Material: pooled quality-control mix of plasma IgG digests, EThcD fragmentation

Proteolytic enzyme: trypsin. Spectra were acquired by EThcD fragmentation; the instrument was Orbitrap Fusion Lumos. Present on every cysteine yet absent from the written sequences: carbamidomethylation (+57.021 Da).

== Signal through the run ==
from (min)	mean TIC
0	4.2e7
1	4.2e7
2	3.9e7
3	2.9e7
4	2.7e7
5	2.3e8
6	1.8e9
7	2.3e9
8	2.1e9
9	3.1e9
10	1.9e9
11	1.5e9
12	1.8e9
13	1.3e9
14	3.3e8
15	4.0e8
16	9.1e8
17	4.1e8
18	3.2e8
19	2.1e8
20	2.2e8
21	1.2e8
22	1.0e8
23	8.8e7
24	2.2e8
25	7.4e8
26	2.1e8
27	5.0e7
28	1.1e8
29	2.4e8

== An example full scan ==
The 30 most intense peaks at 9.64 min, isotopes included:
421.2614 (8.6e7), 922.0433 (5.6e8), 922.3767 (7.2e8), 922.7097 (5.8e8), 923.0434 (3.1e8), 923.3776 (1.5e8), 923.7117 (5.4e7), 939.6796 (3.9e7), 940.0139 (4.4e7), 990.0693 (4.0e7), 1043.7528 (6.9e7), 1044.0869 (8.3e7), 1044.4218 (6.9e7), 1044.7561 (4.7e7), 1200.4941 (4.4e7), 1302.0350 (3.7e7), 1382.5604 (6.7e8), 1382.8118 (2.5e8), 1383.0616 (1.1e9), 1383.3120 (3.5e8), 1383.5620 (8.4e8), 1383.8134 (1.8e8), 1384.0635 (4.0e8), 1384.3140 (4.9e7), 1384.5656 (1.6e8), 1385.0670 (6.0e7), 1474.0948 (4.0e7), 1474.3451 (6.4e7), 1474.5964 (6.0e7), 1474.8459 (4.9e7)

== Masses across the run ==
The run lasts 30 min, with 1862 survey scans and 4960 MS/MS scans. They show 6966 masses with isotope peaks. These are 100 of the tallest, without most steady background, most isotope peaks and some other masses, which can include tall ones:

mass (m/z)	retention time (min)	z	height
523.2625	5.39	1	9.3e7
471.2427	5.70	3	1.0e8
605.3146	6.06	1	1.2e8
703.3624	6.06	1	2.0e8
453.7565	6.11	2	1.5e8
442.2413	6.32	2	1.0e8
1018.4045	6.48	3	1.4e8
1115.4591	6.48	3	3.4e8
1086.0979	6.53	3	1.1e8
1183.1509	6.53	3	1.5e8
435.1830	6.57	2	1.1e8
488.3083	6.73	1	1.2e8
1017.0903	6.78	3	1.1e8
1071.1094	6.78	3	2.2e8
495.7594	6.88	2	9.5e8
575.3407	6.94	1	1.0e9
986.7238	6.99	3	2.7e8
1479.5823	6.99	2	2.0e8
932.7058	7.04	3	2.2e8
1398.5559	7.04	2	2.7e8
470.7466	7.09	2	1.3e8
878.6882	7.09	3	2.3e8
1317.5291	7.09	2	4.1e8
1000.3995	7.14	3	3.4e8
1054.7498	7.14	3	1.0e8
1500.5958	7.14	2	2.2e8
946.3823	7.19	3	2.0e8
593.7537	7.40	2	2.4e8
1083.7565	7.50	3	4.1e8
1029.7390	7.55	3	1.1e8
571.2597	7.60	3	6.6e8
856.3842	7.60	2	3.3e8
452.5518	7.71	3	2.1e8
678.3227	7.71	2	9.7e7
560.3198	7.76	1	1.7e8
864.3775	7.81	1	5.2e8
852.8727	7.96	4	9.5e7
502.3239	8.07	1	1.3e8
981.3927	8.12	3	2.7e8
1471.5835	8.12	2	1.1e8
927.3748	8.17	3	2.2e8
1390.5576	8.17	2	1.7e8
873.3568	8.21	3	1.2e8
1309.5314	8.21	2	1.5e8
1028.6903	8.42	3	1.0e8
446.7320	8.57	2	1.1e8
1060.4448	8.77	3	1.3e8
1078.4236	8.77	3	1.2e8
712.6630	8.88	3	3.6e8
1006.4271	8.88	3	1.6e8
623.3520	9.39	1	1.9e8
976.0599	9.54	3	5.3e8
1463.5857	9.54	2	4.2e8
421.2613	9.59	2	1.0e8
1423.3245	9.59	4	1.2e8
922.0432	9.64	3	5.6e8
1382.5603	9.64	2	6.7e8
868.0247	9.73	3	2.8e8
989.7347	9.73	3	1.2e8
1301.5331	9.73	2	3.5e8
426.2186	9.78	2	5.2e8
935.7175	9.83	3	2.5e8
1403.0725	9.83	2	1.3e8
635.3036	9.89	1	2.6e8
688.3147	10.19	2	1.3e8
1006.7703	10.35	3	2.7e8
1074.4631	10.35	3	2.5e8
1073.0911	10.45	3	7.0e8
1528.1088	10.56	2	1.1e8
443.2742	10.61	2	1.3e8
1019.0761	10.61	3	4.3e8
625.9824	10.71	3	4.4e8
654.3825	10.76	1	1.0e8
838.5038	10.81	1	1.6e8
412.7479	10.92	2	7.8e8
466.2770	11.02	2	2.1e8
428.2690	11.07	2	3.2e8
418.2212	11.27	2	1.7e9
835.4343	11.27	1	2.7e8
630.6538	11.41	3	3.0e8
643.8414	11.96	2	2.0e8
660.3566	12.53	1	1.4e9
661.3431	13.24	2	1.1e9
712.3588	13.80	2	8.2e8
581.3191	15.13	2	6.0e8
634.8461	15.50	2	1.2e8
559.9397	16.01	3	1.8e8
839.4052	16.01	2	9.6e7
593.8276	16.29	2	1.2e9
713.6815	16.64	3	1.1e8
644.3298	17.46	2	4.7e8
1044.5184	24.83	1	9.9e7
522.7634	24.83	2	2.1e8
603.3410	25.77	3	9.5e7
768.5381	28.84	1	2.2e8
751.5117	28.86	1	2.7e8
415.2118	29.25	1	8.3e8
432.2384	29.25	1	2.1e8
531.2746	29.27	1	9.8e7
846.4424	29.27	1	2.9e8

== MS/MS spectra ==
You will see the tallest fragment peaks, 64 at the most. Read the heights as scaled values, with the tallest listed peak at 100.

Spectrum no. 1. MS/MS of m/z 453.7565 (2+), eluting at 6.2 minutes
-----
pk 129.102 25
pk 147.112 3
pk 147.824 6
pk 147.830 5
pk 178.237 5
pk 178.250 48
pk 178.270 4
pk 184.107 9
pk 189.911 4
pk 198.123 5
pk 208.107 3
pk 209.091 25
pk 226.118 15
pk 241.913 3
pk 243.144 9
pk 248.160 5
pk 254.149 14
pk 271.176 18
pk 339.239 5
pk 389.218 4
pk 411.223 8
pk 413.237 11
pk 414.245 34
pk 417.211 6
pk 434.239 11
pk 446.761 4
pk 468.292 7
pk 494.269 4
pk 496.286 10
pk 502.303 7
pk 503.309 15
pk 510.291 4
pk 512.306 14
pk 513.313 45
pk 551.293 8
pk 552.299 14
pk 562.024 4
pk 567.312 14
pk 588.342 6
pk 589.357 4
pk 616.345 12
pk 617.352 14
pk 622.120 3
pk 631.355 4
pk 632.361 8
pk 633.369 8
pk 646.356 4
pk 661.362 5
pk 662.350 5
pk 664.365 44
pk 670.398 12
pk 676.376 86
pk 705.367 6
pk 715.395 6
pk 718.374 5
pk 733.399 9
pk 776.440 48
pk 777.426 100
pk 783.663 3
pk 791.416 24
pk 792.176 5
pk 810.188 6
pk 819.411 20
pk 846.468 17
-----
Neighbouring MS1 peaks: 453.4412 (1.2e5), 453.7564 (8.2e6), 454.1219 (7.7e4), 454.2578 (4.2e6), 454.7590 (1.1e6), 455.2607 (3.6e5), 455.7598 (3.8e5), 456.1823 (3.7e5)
Peptide call: NKPGVYTK, probability 99%
From: Trypsin (P00761, Sus scrofa) (or a close relative), a common contaminant
Fragment matches: y1-H2O = 129.102; y1 = 147.112; b2-NH3 = 226.118; b2 = 243.144; y2 = 248.160; int. PGV = 254.149; c7++ = 389.218; y3 = 411.223; c4-H = 413.237; c4 = 414.245; int. PGVY = 417.211; a5 = 468.292; z4 = 494.269; b5 = 496.286; y4 = 510.291; c5-H = 512.306; c5 = 513.313; z5 = 551.293; z5+H = 552.299; y5 = 567.312; y6-H2O = 646.356; y6 = 664.365; c6 = 676.376; z7 = 776.440; c7 = 777.426

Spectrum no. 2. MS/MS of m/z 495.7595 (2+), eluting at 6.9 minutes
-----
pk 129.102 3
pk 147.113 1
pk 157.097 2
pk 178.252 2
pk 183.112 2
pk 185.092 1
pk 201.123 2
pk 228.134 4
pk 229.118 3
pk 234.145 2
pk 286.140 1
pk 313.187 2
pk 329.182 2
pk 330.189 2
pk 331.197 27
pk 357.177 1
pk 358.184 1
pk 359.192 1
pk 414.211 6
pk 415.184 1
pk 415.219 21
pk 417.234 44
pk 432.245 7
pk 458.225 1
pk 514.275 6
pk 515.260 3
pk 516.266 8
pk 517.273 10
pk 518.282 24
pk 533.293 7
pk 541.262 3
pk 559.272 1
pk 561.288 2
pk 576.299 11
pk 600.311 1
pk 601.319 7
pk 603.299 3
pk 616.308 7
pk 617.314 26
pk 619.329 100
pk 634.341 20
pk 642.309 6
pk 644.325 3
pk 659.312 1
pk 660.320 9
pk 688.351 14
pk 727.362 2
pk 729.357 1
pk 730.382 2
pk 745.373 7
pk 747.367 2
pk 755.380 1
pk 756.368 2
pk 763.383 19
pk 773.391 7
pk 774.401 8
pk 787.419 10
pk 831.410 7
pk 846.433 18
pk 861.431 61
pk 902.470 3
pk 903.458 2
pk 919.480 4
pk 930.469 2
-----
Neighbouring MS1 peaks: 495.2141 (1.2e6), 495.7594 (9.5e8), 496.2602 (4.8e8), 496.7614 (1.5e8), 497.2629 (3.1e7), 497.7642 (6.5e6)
Peptide call: AGVETTTPSK, probability 99%
From: Immunoglobulin lambda constant 2 (IGLC2, P0DOY2) (or a close relative)
Fragment matches: y1-H2O = 129.102; y1 = 147.113; int. GV = 157.097; int. PS = 185.092; int. VE-CO = 201.123; b3 = 228.134; int. VE = 229.118; y2 = 234.145; int. GVE = 286.140; y3-H2O = 313.187; a4 = 329.182; y3 = 331.197; b4 = 357.177; y4-NH3 = 415.219; z4+H = 417.234; y4 = 432.245; b5 = 458.225; y5-NH3 = 516.266; z5 = 517.273; z5+H = 518.282; y5 = 533.293; b6-H2O = 541.262; b6 = 559.272; c6 = 576.299; y6-NH3 = 617.314; z6+H = 619.329; y6 = 634.341; b7-H2O = 642.309; b7 = 660.320; y7-H2O = 745.373; z7 = 747.367; y7 = 763.383; c8-H = 773.391; c8 = 774.401; z8 = 846.433; c9 = 861.431; z9 = 903.458; y9 = 919.480

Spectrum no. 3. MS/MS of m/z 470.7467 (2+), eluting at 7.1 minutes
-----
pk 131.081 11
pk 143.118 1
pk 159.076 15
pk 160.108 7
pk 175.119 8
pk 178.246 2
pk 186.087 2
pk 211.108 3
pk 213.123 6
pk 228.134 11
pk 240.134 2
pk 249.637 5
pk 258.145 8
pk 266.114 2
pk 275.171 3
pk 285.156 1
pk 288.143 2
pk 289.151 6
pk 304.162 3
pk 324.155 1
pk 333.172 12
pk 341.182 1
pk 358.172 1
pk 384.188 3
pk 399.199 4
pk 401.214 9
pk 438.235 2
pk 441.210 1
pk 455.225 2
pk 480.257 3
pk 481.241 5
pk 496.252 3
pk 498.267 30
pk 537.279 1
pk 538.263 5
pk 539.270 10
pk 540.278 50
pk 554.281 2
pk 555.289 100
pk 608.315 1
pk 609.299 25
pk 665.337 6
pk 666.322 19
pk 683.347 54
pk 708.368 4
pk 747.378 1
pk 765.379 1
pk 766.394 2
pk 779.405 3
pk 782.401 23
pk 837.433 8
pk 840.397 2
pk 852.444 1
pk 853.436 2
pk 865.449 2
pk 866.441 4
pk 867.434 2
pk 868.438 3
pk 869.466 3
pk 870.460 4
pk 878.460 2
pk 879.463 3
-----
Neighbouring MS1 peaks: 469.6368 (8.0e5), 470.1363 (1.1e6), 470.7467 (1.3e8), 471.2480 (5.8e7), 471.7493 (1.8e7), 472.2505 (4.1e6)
Peptide call: SAVQGPPER, probability 99%
From: Immunoglobulin heavy constant alpha 1 (IGHA1, P01876) (or a close relative)
Fragment matches: a2 = 131.081; b2 = 159.076; y1 = 175.119; int. QG = 186.087; int. VQ = 228.134; b3-H2O = 240.134; y4++ = 249.637; b3 = 258.145; c3 = 275.171; int. VQG = 285.156; z2 = 288.143; z2+H = 289.151; y2 = 304.162; int. PPE = 324.155; y6-H2O++ = 333.172; y3-NH3 = 384.188; y3 = 401.214; y4-H2O = 480.257; y4-NH3 = 481.241; y4 = 498.267; y5-H2O = 537.279; y5-NH3 = 538.263; z5 = 539.270; b6 = 540.278; y5 = 555.289; y6-H2O = 665.337; y6-NH3 = 666.322; y6 = 683.347; z7 = 766.394; z8 = 837.433

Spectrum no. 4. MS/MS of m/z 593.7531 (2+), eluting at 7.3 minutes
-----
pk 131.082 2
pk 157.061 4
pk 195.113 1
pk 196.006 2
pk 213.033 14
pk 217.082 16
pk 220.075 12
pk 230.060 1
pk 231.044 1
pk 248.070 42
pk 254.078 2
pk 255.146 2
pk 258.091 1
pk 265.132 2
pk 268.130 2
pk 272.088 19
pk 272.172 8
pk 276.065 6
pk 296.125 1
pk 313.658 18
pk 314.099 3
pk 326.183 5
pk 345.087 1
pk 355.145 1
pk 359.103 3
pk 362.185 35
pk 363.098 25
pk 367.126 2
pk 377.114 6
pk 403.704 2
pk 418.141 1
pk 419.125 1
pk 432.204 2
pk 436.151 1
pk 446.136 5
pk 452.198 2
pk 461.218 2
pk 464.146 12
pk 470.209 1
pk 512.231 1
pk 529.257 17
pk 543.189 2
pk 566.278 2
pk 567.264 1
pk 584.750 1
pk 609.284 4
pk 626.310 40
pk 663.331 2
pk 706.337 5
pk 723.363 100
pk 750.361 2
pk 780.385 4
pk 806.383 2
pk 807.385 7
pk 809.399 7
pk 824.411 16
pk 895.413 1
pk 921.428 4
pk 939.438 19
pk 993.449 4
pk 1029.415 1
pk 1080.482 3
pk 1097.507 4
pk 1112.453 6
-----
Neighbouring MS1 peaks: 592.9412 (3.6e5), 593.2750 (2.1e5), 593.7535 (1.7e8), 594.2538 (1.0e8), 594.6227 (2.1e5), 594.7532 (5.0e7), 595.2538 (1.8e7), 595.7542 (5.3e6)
Peptide call: SCDTPPPCPR, probability 99%
From: Immunoglobulin heavy constant gamma 3 (IGHG3, P01860)
Fragment matches: int. PP = 195.113; int. DT = 217.082; a2 = 220.075; b2-H2O = 230.060; b2 = 248.070; y2-NH3 = 255.146; int. PC = 258.091; y2 = 272.172; int. CD = 276.065; y5++ = 313.658; b3-H2O = 345.087; int. PPC = 355.145; int. CDT-H2O = 359.103; y6++ = 362.185; b3 = 363.098; int. CDT = 377.114; y7-H2O++ = 403.704; y3 = 432.204; a4 = 436.151; b4-H2O = 446.136; int. PPPC = 452.198; y8-H2O++ = 461.218; b4 = 464.146; y4-NH3 = 512.231; y4 = 529.257; b5-H2O = 543.189; prec-H2O++ = 584.750; y5-NH3 = 609.284; y5 = 626.310; y6-NH3 = 706.337; y6 = 723.363; y7-NH3 = 807.385; z7+H = 809.399; y7 = 824.411; y8-H2O = 921.428; y8 = 939.438; c9 = 1029.415

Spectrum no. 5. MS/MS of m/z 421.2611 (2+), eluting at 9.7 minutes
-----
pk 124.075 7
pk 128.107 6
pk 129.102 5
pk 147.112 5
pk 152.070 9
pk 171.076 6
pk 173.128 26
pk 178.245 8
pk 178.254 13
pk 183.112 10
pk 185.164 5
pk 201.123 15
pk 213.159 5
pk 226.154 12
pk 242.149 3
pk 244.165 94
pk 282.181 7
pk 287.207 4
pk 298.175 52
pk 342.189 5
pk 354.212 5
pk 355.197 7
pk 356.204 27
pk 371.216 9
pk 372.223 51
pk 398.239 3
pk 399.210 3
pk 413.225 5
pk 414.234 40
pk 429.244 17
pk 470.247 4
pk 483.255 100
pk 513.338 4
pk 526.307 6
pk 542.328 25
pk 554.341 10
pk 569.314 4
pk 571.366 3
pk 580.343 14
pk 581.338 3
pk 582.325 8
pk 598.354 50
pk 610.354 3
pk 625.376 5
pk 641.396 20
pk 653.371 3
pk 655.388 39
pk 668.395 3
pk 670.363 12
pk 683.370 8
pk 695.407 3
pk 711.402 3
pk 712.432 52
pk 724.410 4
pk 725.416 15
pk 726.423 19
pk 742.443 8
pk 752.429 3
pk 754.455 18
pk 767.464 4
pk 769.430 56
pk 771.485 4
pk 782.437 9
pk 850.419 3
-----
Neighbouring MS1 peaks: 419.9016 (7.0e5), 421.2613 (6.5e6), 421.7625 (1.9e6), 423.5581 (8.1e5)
Peptide call: VTVLGQPK, probability 99%
From: Immunoglobulin lambda-1 light chain (P0DOX8) (or a close relative)
Fragment matches: y1-H2O = 129.102; y1 = 147.112; a2 = 173.128; b2-H2O = 183.112; int. VL-CO = 185.164; b2 = 201.123; int. VL = 213.159; y2-H2O = 226.154; y2 = 244.165; b3-H2O = 282.181; y3-H2O = 354.212; y3-NH3 = 355.197; z3 = 356.204; y3 = 372.223; int. VLGQ = 398.239; z4 = 413.225; z4+H = 414.234; y4 = 429.244; z5 = 526.307; y5 = 542.328; b6-H2O = 580.343; b6 = 598.354; z6 = 625.376; y6 = 641.396; b7 = 695.407; c7 = 712.432; y7-NH3 = 725.416; z7 = 726.423; y7 = 742.443

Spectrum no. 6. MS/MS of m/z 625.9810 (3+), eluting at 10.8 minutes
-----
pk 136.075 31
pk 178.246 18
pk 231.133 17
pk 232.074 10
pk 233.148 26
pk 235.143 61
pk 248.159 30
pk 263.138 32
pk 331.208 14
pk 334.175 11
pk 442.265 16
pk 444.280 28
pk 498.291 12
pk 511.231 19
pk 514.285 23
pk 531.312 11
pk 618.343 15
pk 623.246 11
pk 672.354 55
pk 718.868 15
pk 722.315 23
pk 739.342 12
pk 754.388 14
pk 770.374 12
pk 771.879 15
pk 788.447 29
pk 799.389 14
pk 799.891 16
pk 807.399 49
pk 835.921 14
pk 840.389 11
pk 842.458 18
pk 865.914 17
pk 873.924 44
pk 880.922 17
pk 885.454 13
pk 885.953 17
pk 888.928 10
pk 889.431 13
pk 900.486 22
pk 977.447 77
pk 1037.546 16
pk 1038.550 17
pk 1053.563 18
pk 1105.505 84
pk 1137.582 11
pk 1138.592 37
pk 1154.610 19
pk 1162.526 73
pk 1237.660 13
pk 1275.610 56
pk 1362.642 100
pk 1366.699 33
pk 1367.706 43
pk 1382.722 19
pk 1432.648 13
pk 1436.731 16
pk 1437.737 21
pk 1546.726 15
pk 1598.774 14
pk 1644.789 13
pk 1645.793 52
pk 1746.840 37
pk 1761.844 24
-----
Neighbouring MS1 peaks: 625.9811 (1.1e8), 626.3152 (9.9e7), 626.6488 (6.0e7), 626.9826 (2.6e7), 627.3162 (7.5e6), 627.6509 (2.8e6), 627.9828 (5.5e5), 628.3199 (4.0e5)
Peptide call: VYACEVTHQGLSSPVTK, probability 99%
From: Immunoglobulin kappa light chain (P0DOX7) (or a close relative)
Fragment matches: imm(Y) = 136.075; y2-NH3 = 231.133; int. AC = 232.074; z2+H = 233.148; a2 = 235.143; y2 = 248.159; b2 = 263.138; z3 = 331.208; b3 = 334.175; y4 = 444.280; c4 = 511.231; y5-NH3 = 514.285; y5 = 531.312; y6 = 618.343; b5 = 623.246; b6 = 722.315; c6 = 739.342; y14++ = 771.879; y8 = 788.447; z15++ = 799.389; z15++ 13C = 799.891; y15++ = 807.399; c7 = 840.389; c16++ = 873.924; z16++ = 880.922; y16++ = 888.928; y16++ 13C = 889.431; z9 = 900.486; c8 = 977.447; z10 = 1037.546; z10+H = 1038.550; y10 = 1053.563; c9 = 1105.505; y11-NH3 = 1137.582; z11 = 1138.592; y11 = 1154.610; c10 = 1162.526; z12 = 1237.660; c11 = 1275.610; c12 = 1362.642; z13 = 1366.699; z13+H = 1367.706; y13 = 1382.722; b13 = 1432.648; c14 = 1546.726; z15+H = 1598.774; c15-H = 1644.789; c15 = 1645.793; c16 = 1746.840; z16+H = 1761.844

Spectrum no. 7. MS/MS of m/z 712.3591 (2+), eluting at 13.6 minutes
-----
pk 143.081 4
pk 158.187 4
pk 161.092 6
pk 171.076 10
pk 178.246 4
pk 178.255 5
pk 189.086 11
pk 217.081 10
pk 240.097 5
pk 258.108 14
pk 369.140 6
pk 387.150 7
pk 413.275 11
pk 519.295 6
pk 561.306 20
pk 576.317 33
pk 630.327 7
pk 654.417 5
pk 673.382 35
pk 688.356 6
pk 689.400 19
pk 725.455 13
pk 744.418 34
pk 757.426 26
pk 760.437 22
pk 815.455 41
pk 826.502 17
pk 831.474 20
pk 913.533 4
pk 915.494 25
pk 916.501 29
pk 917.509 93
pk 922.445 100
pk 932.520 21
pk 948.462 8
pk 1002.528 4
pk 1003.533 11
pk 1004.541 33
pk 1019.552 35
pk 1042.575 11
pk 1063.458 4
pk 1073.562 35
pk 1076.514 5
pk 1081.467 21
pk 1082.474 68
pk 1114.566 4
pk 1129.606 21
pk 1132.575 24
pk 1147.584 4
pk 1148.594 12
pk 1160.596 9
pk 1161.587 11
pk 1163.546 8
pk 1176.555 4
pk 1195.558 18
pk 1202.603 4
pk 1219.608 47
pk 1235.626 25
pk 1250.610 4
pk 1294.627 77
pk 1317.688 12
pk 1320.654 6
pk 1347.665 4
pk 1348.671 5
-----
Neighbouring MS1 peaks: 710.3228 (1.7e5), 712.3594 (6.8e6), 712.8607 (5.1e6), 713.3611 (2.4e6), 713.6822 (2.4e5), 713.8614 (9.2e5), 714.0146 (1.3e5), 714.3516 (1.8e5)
Peptide call: STSESTAALGCLVK, probability 99%
From: Immunoglobulin heavy constant gamma 2 (IGHG2, P01859) (or a close relative)
Fragment matches: int. AA = 143.081; a2 = 161.092; b2-H2O = 171.076; b2 = 189.086; int. SE = 217.081; b3-H2O = 258.108; b4-H2O = 387.150; y4 = 519.295; z5+H = 561.306; y5 = 576.317; z6 = 673.382; y6 = 689.400; z7 = 744.418; y7 = 760.437; z8 = 815.455; y8 = 831.474; y9-NH3 = 915.494; z9 = 916.501; z9+H = 917.509; c10 = 922.445; y9 = 932.520; y10-NH3 = 1002.528; z10 = 1003.533; z10+H = 1004.541; y10 = 1019.552; c11-H = 1081.467; c11 = 1082.474; z11 = 1132.575; y11 = 1148.594; c12 = 1195.558; z12 = 1219.608; y12 = 1235.626; c13 = 1294.627; z13 = 1320.654

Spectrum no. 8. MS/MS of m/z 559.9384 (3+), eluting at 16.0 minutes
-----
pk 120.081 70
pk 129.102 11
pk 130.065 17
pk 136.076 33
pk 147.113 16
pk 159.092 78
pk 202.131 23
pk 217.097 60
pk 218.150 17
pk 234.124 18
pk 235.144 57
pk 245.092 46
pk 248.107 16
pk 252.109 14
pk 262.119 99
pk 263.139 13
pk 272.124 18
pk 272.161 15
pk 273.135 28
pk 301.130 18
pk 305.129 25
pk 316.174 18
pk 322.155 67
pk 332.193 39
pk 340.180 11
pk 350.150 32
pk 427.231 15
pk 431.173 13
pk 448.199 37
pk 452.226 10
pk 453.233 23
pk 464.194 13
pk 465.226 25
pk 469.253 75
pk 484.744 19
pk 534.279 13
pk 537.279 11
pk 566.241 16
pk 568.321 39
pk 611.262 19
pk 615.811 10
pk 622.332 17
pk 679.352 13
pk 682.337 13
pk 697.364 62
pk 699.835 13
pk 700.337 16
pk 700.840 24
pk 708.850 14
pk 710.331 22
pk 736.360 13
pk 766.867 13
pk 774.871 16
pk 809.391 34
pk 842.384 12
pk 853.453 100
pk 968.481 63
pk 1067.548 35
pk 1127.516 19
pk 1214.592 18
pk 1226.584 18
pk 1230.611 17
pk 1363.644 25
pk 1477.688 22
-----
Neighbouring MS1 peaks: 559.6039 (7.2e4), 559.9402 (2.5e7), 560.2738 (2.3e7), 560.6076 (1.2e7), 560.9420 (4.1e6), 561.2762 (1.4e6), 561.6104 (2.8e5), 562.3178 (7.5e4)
Peptide call: FNWYVDGVEVHNAK, probability 99%
From: Immunoglobulin gamma-1 heavy chain (P0DOX5) (or a close relative)
Fragment matches: imm(F) = 120.081; y1-H2O = 129.102; imm(Y) = 136.076; y1 = 147.113; imm(W) = 159.092; z2 = 202.131; y2 = 218.150; a2 = 234.124; int. YV-CO = 235.144; b2-NH3 = 245.092; int. HN = 252.109; b2 = 262.119; int. YV = 263.139; int. VDG = 272.124; int. NW-CO = 273.135; int. NW = 301.130; z3 = 316.174; int. WY-CO = 322.155; y3 = 332.193; y6-H2O++ = 340.180; int. WY = 350.150; y8++ = 427.231; b3-NH3 = 431.173; b3 = 448.199; y4-NH3 = 452.226; z4 = 453.233; int. NWY = 464.194; c3 = 465.226; y4 = 469.253; y9++ = 484.744; y10++ = 534.279; y5 = 568.321; b4 = 611.262; y11++ = 615.811; y6-H2O = 679.352; a5 = 682.337; y6 = 697.364; y12-NH3++ = 700.337; z12++ = 700.840; y12++ = 708.850; b5 = 710.331; c13++ = 774.871; c6 = 842.384; y8 = 853.453; y9 = 968.481; y10 = 1067.548; c9 = 1127.516; z11 = 1214.592; c10 = 1226.584; y11 = 1230.611; c11 = 1363.644; c12 = 1477.688

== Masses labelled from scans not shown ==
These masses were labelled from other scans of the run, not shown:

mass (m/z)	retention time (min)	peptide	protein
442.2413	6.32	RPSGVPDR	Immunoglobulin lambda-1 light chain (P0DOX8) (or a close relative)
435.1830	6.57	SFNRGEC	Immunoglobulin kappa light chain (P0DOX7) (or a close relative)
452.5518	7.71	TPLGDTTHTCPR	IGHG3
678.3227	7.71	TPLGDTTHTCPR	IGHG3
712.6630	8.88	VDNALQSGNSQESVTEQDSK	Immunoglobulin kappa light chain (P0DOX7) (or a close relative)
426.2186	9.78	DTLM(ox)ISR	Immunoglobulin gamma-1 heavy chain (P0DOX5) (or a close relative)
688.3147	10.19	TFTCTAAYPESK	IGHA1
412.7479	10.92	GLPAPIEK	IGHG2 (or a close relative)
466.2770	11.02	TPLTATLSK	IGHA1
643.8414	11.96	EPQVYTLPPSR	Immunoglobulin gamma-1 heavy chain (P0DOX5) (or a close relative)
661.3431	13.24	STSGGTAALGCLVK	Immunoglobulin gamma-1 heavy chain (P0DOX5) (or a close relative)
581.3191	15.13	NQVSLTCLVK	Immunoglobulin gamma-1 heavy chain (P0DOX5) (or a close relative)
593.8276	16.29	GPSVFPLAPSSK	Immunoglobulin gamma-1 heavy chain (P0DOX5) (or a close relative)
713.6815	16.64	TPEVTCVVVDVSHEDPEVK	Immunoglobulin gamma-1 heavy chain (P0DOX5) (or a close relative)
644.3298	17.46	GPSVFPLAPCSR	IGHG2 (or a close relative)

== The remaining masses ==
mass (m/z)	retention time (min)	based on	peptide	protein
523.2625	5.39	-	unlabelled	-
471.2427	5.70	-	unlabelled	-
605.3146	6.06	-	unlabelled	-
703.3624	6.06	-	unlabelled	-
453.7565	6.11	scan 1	NKPGVYTK	Trypsin (P00761) of Sus scrofa (or a close relative), a contaminant
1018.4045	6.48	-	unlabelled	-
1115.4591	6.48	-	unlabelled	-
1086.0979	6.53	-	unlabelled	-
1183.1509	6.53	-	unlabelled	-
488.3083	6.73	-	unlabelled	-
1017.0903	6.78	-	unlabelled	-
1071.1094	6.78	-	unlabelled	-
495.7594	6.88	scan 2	AGVETTTPSK	IGLC2 (or a close relative)
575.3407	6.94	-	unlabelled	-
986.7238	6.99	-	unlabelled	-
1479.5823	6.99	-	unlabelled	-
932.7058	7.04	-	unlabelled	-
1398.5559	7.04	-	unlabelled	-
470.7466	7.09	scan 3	SAVQGPPER	IGHA1 (or a close relative)
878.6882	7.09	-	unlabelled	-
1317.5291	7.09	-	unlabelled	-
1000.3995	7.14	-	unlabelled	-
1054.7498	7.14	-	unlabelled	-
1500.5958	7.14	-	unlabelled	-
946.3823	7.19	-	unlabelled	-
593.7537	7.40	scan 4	SCDTPPPCPR	IGHG3
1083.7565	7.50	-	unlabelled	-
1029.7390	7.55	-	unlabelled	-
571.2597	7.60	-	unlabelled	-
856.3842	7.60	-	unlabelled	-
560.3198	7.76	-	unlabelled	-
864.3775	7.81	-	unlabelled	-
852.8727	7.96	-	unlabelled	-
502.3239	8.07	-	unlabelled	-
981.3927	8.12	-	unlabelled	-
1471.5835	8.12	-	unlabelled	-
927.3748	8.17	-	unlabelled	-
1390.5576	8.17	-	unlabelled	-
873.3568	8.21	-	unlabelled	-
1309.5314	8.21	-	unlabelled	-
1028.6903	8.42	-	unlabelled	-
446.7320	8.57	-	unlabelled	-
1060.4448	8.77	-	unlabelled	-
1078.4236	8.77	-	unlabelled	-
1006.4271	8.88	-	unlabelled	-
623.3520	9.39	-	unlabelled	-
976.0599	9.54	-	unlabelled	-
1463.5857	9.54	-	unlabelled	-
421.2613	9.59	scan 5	VTVLGQPK	Immunoglobulin lambda-1 light chain (P0DOX8) (or a close relative)
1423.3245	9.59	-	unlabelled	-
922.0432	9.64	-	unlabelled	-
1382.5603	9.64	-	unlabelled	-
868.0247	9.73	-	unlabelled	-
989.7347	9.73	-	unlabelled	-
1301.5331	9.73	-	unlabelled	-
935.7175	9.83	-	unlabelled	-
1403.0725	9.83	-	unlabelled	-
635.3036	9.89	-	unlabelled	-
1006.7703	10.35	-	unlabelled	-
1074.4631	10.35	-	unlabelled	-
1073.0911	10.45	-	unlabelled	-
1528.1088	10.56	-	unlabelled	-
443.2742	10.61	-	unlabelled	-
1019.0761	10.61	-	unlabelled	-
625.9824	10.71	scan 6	VYACEVTHQGLSSPVTK	Immunoglobulin kappa light chain (P0DOX7) (or a close relative)
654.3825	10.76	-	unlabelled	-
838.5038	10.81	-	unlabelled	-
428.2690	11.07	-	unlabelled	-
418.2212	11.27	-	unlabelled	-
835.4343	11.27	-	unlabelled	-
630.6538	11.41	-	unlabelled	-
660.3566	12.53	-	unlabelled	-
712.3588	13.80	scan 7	STSESTAALGCLVK	IGHG2 (or a close relative)
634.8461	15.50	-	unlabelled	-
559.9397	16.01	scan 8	FNWYVDGVEVHNAK	Immunoglobulin gamma-1 heavy chain (P0DOX5) (or a close relative)
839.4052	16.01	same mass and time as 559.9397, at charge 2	FNWYVDGVEVHNAK	Immunoglobulin gamma-1 heavy chain (P0DOX5) (or a close relative)
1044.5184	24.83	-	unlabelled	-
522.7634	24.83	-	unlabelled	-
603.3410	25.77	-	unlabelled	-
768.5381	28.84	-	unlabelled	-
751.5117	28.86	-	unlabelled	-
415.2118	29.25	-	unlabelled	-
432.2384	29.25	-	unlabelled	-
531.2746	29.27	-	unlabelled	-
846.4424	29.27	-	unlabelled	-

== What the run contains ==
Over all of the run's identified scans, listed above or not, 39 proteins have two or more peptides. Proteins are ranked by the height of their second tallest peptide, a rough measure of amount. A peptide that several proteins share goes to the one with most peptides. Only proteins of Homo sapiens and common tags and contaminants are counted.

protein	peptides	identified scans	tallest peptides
Immunoglobulin gamma-1 heavy chain (P0DOX5)	19	38	1.2e9 1.2e9 1.1e9
Immunoglobulin heavy constant gamma 2 (IGHG2, P01859)	9	18	8.2e8 7.8e8 4.7e8
Immunoglobulin kappa light chain (P0DOX7) (or a close relative)	8	14	6.0e8 4.4e8 1.1e8
Immunoglobulin heavy constant gamma 3 (IGHG3, P01860)	3	4	2.4e8 2.1e8 2.4e6
Trypsin (P00761, Sus scrofa), a common contaminant	7	8	2.5e8 1.5e8 1.4e8
Immunoglobulin heavy constant alpha 1 (IGHA1, P01876)	9	15	2.1e8 1.3e8 1.3e8
Immunoglobulin lambda-1 light chain (P0DOX8) (or a close relative)	5	10	1.0e8 1.0e8 3.1e7
Immunoglobulin alpha-2 heavy chain (P0DOX2)	12	16	8.8e7 4.9e7 3.5e7
Immunoglobulin heavy constant mu (IGHM, P01871)	15	21	1.0e8 4.4e7 3.3e7
Immunoglobulin G-binding protein A (spa, P38507, Staphylococcus aureus), a common contaminant	11	12	8.1e7 3.9e7 2.9e7
Immunoglobulin lambda constant 2 (IGLC2, P0DOY2) (or a close relative)	3	8	9.5e8 3.2e7 0
Immunoglobulin lambda variable 3-19 (IGLV3-19, P01714)	2	2	6.3e7 2.2e7
Immunoglobulin lambda variable 3-21 (IGLV3-21, P80748) (or a close relative)	2	2	2.7e7 1.2e7
Complement C1q subcomponent subunit C (C1QC, P02747)	4	4	1.9e7 7.4e6 3.5e6
Immunoglobulin J chain (JCHAIN, P01591)	4	4	1.2e7 6.1e6 1.8e6
Immunoglobulin lambda variable 7-46 (IGLV7-46, A0A075B6I9) (or a close relative)	2	2	1.1e7 6.1e6
Albumin (ALB, P02768)	12	12	6.3e6 5.3e6 4.9e6
Immunoglobulin kappa variable 3-20 (IGKV3-20, P01619)	2	2	2.4e7 5.3e6
Immunoglobulin kappa variable 2D-29 (IGKV2D-29, A0A075B6S2) (or a close relative)	2	2	6.9e7 5.0e6
Immunoglobulin heavy variable 3-23 (IGHV3-23, P01764) (or a close relative)	3	3	9.0e6 4.9e6 0
Immunoglobulin heavy variable 3-7 (IGHV3-7, P01780)	2	2	1.5e7 4.1e6
Fibronectin (FN1, P02751)	18	18	4.6e6 4.0e6 3.8e6
Complement C1q subcomponent subunit B (C1QB, P02746)	4	4	1.5e7 3.4e6 6.8e5
Immunoglobulin heavy constant gamma 4 (IGHG4, P01861)	3	5	7.2e7 2.7e6 0
Immunoglobulin heavy variable 3-72 (IGHV3-72, A0A0B4J1Y9)	2	2	1.3e7 2.6e6
Immunoglobulin kappa variable 4-1 (IGKV4-1, P06312)	2	2	3.5e6 2.5e6
CD5 antigen-like (CD5L, O43866)	4	4	5.3e6 2.2e6 1.2e6
C4b-binding protein alpha chain (C4BPA, P04003)	7	7	4.5e6 2.0e6 1.9e6
Immunoglobulin heavy variable 4-31 (IGHV4-31, P0DP07) (or a close relative)	2	2	2.9e7 1.9e6
Immunoglobulin G-binding protein G (spg, P06654, Streptococcus sp.), a common contaminant	2	2	2.9e6 1.8e6
Plasminogen (PLG, P00747)	5	5	2.4e6 1.5e6 1.4e6
Immunoglobulin heavy variable 6-1 (IGHV6-1, A0A0B4J1U7)	2	3	4.2e6 1.2e6
Apolipoprotein A-I (APOA1, P02647)	3	3	1.4e6 9.0e5 3.0e5
Actin, cytoplasmic 1 (ACTB, P60709)	3	3	2.5e6 6.7e5 2.2e5
Protein AMBP (AMBP, P02760)	2	2	1.1e6 4.3e5
Alpha-enolase (ENO1, P06733)	2	2	2.6e5 2.6e5
Histone H2B type 3-B (H2BC26, Q8N257) (or a close relative)	2	2	2.7e6 2.0e5
Histone H4 (H4C1, P62805)	2	2	1.7e6 1.8e5
Tubulin alpha-1A chain (TUBA1A, Q71U36) (or a close relative)	2	2	3.1e5 0